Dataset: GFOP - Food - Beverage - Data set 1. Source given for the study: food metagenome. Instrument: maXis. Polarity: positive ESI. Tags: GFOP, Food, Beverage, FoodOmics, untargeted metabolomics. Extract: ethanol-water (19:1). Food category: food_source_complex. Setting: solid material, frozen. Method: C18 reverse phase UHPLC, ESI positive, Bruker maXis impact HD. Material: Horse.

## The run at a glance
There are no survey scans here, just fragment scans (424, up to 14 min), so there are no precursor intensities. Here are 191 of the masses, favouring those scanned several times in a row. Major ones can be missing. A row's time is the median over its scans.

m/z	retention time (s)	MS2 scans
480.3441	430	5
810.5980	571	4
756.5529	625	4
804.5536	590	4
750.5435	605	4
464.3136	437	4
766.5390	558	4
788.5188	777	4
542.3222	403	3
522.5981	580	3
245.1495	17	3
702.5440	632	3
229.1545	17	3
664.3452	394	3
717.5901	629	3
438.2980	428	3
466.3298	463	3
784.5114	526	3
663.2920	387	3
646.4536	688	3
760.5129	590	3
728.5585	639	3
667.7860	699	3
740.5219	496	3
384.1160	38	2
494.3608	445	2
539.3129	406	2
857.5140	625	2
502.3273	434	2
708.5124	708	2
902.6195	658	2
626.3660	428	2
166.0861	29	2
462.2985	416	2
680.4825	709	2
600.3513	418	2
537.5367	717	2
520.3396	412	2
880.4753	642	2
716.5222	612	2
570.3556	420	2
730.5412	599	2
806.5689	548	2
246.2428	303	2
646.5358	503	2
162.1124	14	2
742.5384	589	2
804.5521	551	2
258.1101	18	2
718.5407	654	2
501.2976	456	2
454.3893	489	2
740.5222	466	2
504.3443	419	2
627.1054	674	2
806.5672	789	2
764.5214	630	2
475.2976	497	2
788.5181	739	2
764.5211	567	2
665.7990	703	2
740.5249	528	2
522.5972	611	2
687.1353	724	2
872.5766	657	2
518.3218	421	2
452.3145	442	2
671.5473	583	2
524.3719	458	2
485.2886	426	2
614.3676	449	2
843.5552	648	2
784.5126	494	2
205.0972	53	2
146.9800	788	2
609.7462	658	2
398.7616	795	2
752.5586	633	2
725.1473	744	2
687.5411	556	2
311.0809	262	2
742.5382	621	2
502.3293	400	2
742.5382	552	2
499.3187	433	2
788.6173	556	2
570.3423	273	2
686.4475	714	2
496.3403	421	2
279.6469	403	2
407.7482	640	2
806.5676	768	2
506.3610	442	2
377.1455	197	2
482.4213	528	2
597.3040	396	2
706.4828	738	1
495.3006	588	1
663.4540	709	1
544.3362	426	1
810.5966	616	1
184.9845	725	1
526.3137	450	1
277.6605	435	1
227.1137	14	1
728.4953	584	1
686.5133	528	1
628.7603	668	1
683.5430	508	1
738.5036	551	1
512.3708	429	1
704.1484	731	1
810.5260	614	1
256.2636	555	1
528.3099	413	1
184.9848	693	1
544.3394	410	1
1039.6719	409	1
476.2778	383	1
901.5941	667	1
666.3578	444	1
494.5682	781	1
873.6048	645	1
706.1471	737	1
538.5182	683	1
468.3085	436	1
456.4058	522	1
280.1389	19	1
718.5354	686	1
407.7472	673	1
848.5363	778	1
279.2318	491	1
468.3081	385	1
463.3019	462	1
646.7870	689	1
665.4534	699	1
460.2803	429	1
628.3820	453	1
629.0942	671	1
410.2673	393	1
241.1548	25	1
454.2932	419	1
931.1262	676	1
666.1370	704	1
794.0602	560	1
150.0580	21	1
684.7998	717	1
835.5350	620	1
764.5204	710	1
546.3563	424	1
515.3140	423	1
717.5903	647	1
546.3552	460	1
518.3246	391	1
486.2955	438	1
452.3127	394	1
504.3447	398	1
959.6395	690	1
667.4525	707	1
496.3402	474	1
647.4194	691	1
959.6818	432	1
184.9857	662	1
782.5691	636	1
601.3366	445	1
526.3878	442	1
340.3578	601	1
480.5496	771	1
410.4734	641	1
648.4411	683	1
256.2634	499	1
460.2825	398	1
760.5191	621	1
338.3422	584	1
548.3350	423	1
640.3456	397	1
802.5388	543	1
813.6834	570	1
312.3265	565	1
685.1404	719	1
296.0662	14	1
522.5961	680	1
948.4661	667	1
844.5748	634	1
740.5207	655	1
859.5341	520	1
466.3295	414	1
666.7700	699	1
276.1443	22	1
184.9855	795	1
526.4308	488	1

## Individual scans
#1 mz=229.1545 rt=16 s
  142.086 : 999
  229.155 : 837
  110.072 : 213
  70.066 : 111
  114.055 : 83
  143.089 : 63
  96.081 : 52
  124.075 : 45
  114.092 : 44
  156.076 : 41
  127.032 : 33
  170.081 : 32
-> Likely Tmap, CC(C(=O)N1CCCC1C(=O)[O-])[N+](C)(C)C (C11H21N2O3, [M]+).
Peaks: m/z 229.155 C11H21N2O3+ (precursor) | m/z 142.086 C7H12NO2+ loss of C4H9NO | m/z 124.075 C7H10NO+ | m/z 114.092 C6H12NO+ | m/z 114.055 C5H8NO2+ | m/z 96.081 C6H10N+ | m/z 70.066 C4H8N+ pyrrolinium (proline/pyrrolidine immonium)
Chance of each structure for C11H20N2O3 [M]+: Tmap, CC(C(=O)N1CCCC1C(=O)[O-])[N+](C)(C)C (0.77) | something else (0.23)

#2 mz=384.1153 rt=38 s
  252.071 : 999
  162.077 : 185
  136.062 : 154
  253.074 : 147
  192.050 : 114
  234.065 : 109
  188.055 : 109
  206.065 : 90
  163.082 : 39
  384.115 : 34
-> Neutral formula C14H17N5O8 ([M+H]+); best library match S-N6-succinyladenosine, SMILES O=C(O)CC(Nc1ncnc2c1ncn2C1OC(CO)C(O)C1O)C(=O)O. Isomers are not excluded. Belongs to Nucleosides, nucleotides, and analogues > Purine nucleosides.
Peaks: m/z 384.115 C14H18N5O8+ (precursor) | m/z 252.071 C8H14NO8+ | m/z 206.065 C7H12NO6+ | m/z 192.050 C6H10NO6+ | m/z 188.055 C7H10NO5+ | m/z 136.062 C5H6N5+ protonated adenine

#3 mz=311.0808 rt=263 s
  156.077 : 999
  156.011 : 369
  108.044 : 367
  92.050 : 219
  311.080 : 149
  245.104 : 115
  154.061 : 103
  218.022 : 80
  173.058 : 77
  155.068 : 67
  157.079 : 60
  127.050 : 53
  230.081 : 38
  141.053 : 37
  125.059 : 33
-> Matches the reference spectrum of Sulfadimethoxine. Formula C12H14N4O4S, ion [M+H]+, structure c1cc(N)ccc1S(=O)(=O)Nc1cc(OC)nc(OC)n1. Could also be Sulfadoxine (COc1ncnc(NS(=O)(=O)c2ccc(N)cc2)c1OC). Belongs to Benzenoids / Benzene and substituted derivatives.
Peaks: m/z 311.080 C12H15N4O4S+ (precursor) | m/z 245.104 C12H13N4O2+ loss of H2O2S | m/z 218.022 C6H8N3O4S+ loss of C6H7N | m/z 156.077 C6H10N3O2+ | m/z 156.011 C6H6NO2S+ | m/z 154.061 C6H8N3O2+ | m/z 127.050 C5H7N2O2+ | m/z 125.059 C7H9O2+ | m/z 108.044 C6H6NO+ | m/z 92.050 C6H6N+

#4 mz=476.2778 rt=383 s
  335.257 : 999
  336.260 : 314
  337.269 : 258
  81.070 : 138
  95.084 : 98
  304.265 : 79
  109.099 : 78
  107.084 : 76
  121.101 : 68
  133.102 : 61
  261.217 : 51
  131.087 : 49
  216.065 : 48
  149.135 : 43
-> lysophosphatidylethanolamine; LPE 18:3; C23H42NO7P; [M+H]+.
Peaks: m/z 335.257 C21H35O3+ | m/z 216.065 C12H10NO3+ | m/z 133.102 C10H13+ | m/z 121.101 C9H13+ | m/z 81.070 C6H9+

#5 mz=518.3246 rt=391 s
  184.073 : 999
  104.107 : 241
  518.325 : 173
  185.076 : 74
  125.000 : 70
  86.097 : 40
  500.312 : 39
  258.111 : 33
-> lysophosphatidylcholine; LPC 18:3; C26H48NO7P; [M+H]+. The chain is known only by its carbons and double bonds.
Peaks: m/z 518.325 C26H49NO7P+ (precursor) | m/z 125.000 C2H6O4P+ | m/z 104.107 C5H14NO+

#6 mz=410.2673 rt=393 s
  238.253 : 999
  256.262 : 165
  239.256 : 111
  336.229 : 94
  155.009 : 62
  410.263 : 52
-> Lipid LPE O-14:1 (C19H40NO6P, [M+H]+); chains and positions are not fixed.
Peaks: m/z 410.263 C19H41NO6P+ (precursor) | m/z 336.229 C16H35NO4P+ loss of C3H6O2 | m/z 256.262 C16H34NO+ | m/z 238.253 C16H32N+

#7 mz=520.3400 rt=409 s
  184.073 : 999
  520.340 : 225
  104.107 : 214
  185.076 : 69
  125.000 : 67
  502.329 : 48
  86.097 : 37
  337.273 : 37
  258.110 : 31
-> LPC 18:2, C26H50NO7P, [M+H]+; lysophosphatidylcholine by its class-specific fragments.
Peaks: m/z 520.340 C26H51NO7P+ (precursor) | m/z 502.329 C26H49NO6P+ loss of H2O | m/z 125.000 C2H6O4P+ | m/z 104.107 C5H14NO+

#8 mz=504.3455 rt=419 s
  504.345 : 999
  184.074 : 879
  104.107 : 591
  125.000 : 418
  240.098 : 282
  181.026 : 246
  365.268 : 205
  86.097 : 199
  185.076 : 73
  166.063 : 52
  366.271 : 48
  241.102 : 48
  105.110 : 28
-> Tentatively the lipid LPC O-18:3 (C26H50NO6P, [M+H]+).
Peaks: m/z 504.345 C26H51NO6P+ (precursor) | m/z 240.098 C8H19NO5P+ | m/z 181.026 C5H10O5P+ | m/z 166.063 C5H13NO3P+ | m/z 125.000 C2H6O4P+ | m/z 104.107 C5H14NO+ | m/z 86.097 C5H12N+

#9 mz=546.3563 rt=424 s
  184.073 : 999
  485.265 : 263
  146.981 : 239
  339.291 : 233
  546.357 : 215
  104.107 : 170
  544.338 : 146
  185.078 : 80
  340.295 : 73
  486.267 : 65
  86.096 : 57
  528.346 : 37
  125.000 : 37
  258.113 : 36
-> Probably LPC 20:3, C28H52NO7P, as [M+H]+.
Peaks: m/z 546.357 C28H53NO7P+ (precursor) | m/z 339.291 C21H39O3+ | m/z 104.107 C5H14NO+ | m/z 86.096 C5H12N+

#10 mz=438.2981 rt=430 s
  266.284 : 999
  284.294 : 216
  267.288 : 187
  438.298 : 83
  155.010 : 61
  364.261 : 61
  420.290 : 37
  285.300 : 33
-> Lipid LPE O-16:1 (C21H44NO6P, [M+H]+), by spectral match. The chain is known only by its carbons and double bonds. (ether lysophosphatidylethanolamine).
Peaks: m/z 438.298 C21H45NO6P+ (precursor) | m/z 364.261 C18H39NO4P+ loss of C3H6O2 | m/z 284.294 C18H38NO+ | m/z 266.284 C18H36N+ | m/z 155.010 C3H8O5P+

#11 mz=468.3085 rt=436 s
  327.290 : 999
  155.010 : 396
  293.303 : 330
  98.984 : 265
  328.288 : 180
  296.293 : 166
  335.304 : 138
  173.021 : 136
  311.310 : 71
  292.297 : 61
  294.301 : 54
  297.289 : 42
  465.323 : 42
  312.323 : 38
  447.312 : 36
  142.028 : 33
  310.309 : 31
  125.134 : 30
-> [M+H]+ of LPE 17:0, C22H46NO7P (rule-based lipid annotation).
Peaks: m/z 327.290 C20H39O3+ | m/z 173.021 C3H10O6P+ | m/z 155.010 C3H8O5P+ | m/z 98.984 H4O4P+

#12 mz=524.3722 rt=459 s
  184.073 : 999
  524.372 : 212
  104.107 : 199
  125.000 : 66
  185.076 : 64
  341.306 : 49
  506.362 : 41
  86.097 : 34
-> LPC 18:0, C26H54NO7P, [M+H]+; lysophosphatidylcholine by its class-specific fragments.
Peaks: m/z 524.372 C26H55NO7P+ (precursor) | m/z 506.362 C26H53NO6P+ loss of H2O | m/z 341.306 C21H41O3+ | m/z 125.000 C2H6O4P+ | m/z 104.107 C5H14NO+

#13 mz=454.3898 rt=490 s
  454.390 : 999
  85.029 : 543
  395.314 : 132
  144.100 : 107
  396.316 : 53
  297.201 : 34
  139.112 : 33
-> [M+H]+ of CAR 20:1, C27H51NO4 (rule-based lipid annotation).
Peaks: m/z 454.390 C27H52NO4+ (precursor) | m/z 395.314 C24H43O4+ loss of C3H9N | m/z 139.112 C9H15O+ | m/z 85.029 C4H5O2+

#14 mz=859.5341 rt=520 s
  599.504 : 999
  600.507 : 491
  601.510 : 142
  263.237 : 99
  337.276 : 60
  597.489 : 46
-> Tentatively the lipid PI 36:4 (C45H79O13P, [M+H]+).
Peaks: m/z 599.504 C39H67O4+ | m/z 597.489 C39H65O4+ | m/z 263.237 C18H31O+

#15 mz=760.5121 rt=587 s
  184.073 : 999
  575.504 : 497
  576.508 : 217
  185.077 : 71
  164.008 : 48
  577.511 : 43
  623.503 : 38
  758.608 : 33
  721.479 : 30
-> PS 34:2, C40H74NO10P, [M+H]+; phosphatidylserine by its class-specific fragments. Only the total of carbons and double bonds is known.
Peaks: m/z 575.504 C37H67O4+

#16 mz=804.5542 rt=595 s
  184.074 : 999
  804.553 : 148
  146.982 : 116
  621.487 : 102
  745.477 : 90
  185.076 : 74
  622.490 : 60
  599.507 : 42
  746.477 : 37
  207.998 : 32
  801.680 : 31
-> Lipid PC 38:7 (C46H78NO8P, [M+H]+); chains and positions are not fixed.
Peaks: m/z 804.553 C46H79NO8P+ (precursor) | m/z 745.477 C43H70O8P+ loss of C3H9N

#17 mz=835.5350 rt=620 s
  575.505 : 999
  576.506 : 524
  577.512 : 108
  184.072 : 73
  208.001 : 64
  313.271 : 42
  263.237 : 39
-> Tentatively the lipid PI 34:2 (C43H79O13P, [M+H]+).
Peaks: m/z 575.505 C37H67O4+

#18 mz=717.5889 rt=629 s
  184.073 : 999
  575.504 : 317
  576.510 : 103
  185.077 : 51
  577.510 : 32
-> SM 35:1;O2, C40H81N2O6P, [M+H]+; sphingomyelin by its class-specific fragments. Only the total of carbons and double bonds is known.

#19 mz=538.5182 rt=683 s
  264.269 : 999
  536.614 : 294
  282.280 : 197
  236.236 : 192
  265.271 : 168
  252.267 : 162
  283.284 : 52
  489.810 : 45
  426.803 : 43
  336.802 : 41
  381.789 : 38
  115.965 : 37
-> [M+H]+ of Cer 18:1;O2/16:0, C34H67NO3 (rule-based lipid annotation). Double-bond positions are not determined.
Peaks: m/z 282.280 C18H36NO+ | m/z 264.269 C18H34N+ | m/z 236.236 C16H30N+

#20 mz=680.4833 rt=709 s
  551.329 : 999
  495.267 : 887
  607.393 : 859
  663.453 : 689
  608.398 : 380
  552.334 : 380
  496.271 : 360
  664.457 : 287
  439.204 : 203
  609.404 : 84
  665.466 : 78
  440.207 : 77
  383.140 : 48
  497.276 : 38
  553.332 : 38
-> Likely Tris(2,4-di-tert-butylphenyl)phosphate, CC(C)(C)c1ccc(OP(=O)(Oc2ccc(C(C)(C)C)cc2C(C)(C)C)Oc2ccc(C(C)(C)C)cc2C(C)(C)C)c(C(C)(C)C)c1 (C42H63O4P, [M+NH4]+). Class: Organic phosphoric acids and derivatives.
Peaks: m/z 663.453 C42H64O4P+ loss of NH3 | m/z 607.393 C38H56O4P+ loss of C4H11N | m/z 551.329 C34H48O4P+ | m/z 495.267 C30H40O4P+ | m/z 439.204 C26H32O4P+ | m/z 383.140 C22H24O4P+
Chance of each structure for C42H63O4P [M+NH4]+: Tris(2,4-di-tert-butylphenyl)phosphate, CC(C)(C)c1ccc(OP(=O)(Oc2ccc(C(C)(C)C)cc2C(C)(C)C)Oc2ccc(C(C)(C)C)cc2C(C)(C)C)c(C(C)(C)C)c1 (0.80) | something else (0.20)

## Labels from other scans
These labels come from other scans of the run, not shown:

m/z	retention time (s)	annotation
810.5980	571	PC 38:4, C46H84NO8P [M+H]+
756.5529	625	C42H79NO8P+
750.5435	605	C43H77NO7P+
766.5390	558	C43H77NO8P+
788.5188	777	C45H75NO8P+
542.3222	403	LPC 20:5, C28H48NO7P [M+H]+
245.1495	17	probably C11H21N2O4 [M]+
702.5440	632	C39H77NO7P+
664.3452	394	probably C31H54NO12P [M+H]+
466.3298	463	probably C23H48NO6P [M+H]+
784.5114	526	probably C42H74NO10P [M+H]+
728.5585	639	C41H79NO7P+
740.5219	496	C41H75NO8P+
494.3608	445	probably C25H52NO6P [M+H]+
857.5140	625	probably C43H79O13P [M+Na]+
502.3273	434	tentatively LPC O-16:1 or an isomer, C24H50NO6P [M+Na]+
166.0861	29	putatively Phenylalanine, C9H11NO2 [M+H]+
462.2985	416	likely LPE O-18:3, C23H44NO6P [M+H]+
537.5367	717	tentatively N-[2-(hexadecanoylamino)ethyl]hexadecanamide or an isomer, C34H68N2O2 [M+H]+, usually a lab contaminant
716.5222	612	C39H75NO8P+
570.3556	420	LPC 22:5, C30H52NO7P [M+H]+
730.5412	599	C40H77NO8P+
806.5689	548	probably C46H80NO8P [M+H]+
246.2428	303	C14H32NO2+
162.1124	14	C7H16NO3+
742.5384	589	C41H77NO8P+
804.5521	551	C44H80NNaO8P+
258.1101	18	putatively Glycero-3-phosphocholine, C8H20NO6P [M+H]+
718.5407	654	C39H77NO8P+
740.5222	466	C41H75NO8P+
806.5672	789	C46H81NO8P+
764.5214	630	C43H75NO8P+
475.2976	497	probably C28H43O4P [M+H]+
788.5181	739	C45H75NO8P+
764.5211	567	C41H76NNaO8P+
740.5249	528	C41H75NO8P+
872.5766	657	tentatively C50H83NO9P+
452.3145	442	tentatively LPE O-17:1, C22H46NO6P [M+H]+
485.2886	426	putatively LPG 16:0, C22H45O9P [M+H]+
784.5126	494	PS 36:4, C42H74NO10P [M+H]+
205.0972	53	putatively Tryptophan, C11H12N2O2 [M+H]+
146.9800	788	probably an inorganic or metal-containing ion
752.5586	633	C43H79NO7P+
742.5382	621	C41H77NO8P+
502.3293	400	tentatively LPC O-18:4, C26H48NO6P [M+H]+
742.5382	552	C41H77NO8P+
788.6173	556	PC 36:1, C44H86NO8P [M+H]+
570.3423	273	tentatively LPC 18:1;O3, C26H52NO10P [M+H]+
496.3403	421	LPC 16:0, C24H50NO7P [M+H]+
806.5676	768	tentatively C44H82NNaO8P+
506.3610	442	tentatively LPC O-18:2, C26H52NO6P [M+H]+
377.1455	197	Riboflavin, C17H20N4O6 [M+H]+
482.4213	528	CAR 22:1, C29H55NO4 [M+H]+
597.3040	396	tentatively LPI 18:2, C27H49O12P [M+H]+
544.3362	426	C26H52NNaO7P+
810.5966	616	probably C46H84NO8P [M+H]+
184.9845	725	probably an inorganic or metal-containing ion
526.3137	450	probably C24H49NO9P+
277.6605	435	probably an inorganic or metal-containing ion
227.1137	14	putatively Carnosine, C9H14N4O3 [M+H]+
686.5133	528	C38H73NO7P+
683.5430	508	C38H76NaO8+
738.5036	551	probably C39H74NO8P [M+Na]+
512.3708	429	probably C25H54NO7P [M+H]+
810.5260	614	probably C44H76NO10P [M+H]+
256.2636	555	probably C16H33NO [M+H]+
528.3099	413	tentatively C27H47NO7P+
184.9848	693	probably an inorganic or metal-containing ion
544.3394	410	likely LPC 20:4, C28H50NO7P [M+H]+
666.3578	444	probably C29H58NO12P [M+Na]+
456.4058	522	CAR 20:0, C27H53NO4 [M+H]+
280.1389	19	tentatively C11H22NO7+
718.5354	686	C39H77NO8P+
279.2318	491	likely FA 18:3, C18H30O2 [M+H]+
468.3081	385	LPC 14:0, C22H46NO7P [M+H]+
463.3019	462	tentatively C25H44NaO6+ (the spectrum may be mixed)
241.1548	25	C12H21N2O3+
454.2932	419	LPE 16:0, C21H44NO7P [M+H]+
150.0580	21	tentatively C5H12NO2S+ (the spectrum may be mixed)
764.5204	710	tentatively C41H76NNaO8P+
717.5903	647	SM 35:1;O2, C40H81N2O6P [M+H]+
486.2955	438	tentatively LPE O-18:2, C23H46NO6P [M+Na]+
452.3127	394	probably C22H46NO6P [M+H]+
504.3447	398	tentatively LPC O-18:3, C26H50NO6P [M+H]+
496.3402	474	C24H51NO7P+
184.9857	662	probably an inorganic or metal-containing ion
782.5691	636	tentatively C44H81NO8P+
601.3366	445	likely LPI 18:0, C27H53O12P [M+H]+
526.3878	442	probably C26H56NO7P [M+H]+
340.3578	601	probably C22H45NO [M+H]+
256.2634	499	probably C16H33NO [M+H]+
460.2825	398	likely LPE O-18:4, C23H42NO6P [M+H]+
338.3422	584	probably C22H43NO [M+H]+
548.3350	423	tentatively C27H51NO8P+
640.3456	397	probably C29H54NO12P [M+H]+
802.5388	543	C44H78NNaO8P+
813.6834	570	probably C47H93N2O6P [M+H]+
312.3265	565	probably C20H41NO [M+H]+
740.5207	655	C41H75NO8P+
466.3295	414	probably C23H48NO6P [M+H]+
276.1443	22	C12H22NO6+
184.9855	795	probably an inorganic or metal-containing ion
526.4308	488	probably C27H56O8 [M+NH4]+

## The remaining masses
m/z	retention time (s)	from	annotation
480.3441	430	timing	probably [M+H]+ of the molecule that gives 502.3273 (tentatively LPC O-16:1 or an isomer)
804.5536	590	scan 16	PC 38:7, C46H78NO8P [M+H]+
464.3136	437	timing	probably [M+H]+ of the molecule that gives 486.2955 (tentatively LPE O-18:2)
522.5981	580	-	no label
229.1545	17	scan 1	likely Tmap, C11H21N2O3 [M]+
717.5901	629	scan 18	SM 35:1;O2, C40H81N2O6P [M+H]+
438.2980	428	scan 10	putatively LPE O-16:1, C21H44NO6P [M+H]+
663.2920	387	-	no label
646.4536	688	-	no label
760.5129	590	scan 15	PS 34:2, C40H74NO10P [M+H]+
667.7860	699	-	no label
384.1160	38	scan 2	putatively S-N6-succinyladenosine, C14H17N5O8 [M+H]+
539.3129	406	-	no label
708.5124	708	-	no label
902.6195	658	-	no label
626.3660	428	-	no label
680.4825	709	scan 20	likely Tris(2,4-di-tert-butylphenyl)phosphate, C42H63O4P [M+NH4]+, usually a lab contaminant
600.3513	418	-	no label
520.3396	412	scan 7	LPC 18:2, C26H50NO7P [M+H]+
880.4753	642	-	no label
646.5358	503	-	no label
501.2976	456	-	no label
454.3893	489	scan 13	CAR 20:1, C27H51NO4 [M+H]+
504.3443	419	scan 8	tentatively LPC O-18:3, C26H50NO6P [M+H]+
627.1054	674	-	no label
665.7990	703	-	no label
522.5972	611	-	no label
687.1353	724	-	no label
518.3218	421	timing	probably [M+Na]+ of the molecule that gives 496.3403 (LPC 16:0)
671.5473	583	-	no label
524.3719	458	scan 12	LPC 18:0, C26H54NO7P [M+H]+
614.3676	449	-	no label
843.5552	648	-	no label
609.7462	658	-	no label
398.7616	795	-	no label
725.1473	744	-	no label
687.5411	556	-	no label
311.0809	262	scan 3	putatively Sulfadimethoxine or an isomer, C12H14N4O4S [M+H]+, often an added standard
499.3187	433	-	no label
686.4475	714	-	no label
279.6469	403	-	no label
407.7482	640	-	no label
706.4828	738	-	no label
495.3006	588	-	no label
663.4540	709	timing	probably [M+H]+ of the molecule that gives 680.4825 (likely Tris(2,4-di-tert-butylphenyl)phosphate), usually a lab contaminant
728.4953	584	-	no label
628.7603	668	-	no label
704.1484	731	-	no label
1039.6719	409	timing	probably [2M+H]+ of the molecule that gives 520.3396 (LPC 18:2)
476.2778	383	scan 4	LPE 18:3, C23H42NO7P [M+H]+
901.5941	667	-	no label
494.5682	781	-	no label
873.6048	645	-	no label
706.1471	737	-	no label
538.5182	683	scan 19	Cer 18:1;O2/16:0, C34H67NO3 [M+H]+
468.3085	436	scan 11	LPE 17:0, C22H46NO7P [M+H]+
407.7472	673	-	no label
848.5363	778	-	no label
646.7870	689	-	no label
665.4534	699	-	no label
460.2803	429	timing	probably [M+Na]+ of the molecule that gives 438.2980 (putatively LPE O-16:1)
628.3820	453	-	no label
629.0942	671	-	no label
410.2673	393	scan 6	LPE O-14:1, C19H40NO6P [M+H]+
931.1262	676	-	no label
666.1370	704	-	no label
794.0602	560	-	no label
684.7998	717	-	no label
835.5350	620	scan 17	tentatively PI 34:2, C43H79O13P [M+H]+
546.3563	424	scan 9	likely LPC 20:3, C28H52NO7P [M+H]+
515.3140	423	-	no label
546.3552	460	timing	probably [M+Na]+ of the molecule that gives 524.3719 (LPC 18:0)
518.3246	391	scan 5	LPC 18:3, C26H48NO7P [M+H]+
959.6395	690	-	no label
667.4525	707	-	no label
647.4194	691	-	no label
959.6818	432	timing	probably [2M+H]+ of the molecule that gives 502.3273 (tentatively LPC O-16:1 or an isomer)
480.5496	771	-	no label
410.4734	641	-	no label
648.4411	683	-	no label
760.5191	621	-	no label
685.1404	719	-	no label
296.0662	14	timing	probably [M+K]+ of the molecule that gives 258.1101 (putatively Glycero-3-phosphocholine)
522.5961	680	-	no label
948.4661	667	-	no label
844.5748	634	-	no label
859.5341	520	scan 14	tentatively PI 36:4, C45H79O13P [M+H]+
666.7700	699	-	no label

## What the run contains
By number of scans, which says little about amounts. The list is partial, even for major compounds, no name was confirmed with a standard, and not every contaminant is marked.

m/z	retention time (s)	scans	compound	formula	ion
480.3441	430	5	tentatively LPC O-16:1 or an isomer	C24H50NO6P	probably [M+H]+
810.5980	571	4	PC 38:4	C46H84NO8P	[M+H]+
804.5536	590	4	PC 38:7	C46H78NO8P	[M+H]+
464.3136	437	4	tentatively LPE O-18:2	C23H46NO6P	probably [M+H]+
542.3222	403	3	LPC 20:5	C28H48NO7P	[M+H]+
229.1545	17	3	likely Tmap	C11H21N2O3	[M]+
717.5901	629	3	SM 35:1;O2	C40H81N2O6P	[M+H]+
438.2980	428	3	putatively LPE O-16:1	C21H44NO6P	[M+H]+
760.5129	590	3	PS 34:2	C40H74NO10P	[M+H]+
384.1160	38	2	putatively S-N6-succinyladenosine	C14H17N5O8	[M+H]+
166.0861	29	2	putatively Phenylalanine	C9H11NO2	[M+H]+
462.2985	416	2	likely LPE O-18:3	C23H44NO6P	[M+H]+
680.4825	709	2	likely Tris(2,4-di-tert-butylphenyl)phosphate, usually a lab contaminant	C42H63O4P	[M+NH4]+
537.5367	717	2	tentatively N-[2-(hexadecanoylamino)ethyl]hexadecanamide or an isomer, usually a lab contaminant	C34H68N2O2	[M+H]+
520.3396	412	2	LPC 18:2	C26H50NO7P	[M+H]+
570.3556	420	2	LPC 22:5	C30H52NO7P	[M+H]+
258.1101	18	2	putatively Glycero-3-phosphocholine	C8H20NO6P	[M+H]+
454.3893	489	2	CAR 20:1	C27H51NO4	[M+H]+
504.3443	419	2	tentatively LPC O-18:3	C26H50NO6P	[M+H]+
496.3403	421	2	LPC 16:0	C24H50NO7P	[M+H]+
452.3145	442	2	tentatively LPE O-17:1	C22H46NO6P	[M+H]+
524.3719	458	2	LPC 18:0	C26H54NO7P	[M+H]+
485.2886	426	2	putatively LPG 16:0	C22H45O9P	[M+H]+
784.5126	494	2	PS 36:4	C42H74NO10P	[M+H]+
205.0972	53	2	putatively Tryptophan	C11H12N2O2	[M+H]+
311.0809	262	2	putatively Sulfadimethoxine or an isomer, often an added standard	C12H14N4O4S	[M+H]+
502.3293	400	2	tentatively LPC O-18:4	C26H48NO6P	[M+H]+
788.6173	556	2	PC 36:1	C44H86NO8P	[M+H]+
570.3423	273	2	tentatively LPC 18:1;O3	C26H52NO10P	[M+H]+
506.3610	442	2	tentatively LPC O-18:2	C26H52NO6P	[M+H]+
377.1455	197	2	Riboflavin	C17H20N4O6	[M+H]+
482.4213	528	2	CAR 22:1	C29H55NO4	[M+H]+
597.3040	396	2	tentatively LPI 18:2	C27H49O12P	[M+H]+
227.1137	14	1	putatively Carnosine	C9H14N4O3	[M+H]+
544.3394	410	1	likely LPC 20:4	C28H50NO7P	[M+H]+
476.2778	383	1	LPE 18:3	C23H42NO7P	[M+H]+
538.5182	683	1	Cer 18:1;O2/16:0	C34H67NO3	[M+H]+
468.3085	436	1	LPE 17:0	C22H46NO7P	[M+H]+
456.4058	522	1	CAR 20:0	C27H53NO4	[M+H]+
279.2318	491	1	likely FA 18:3	C18H30O2	[M+H]+
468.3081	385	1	LPC 14:0	C22H46NO7P	[M+H]+
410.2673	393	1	LPE O-14:1	C19H40NO6P	[M+H]+
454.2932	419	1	LPE 16:0	C21H44NO7P	[M+H]+
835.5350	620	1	tentatively PI 34:2	C43H79O13P	[M+H]+
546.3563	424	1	likely LPC 20:3	C28H52NO7P	[M+H]+
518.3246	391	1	LPC 18:3	C26H48NO7P	[M+H]+
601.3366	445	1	likely LPI 18:0	C27H53O12P	[M+H]+
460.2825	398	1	likely LPE O-18:4	C23H42NO6P	[M+H]+
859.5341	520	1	tentatively PI 36:4	C45H79O13P	[M+H]+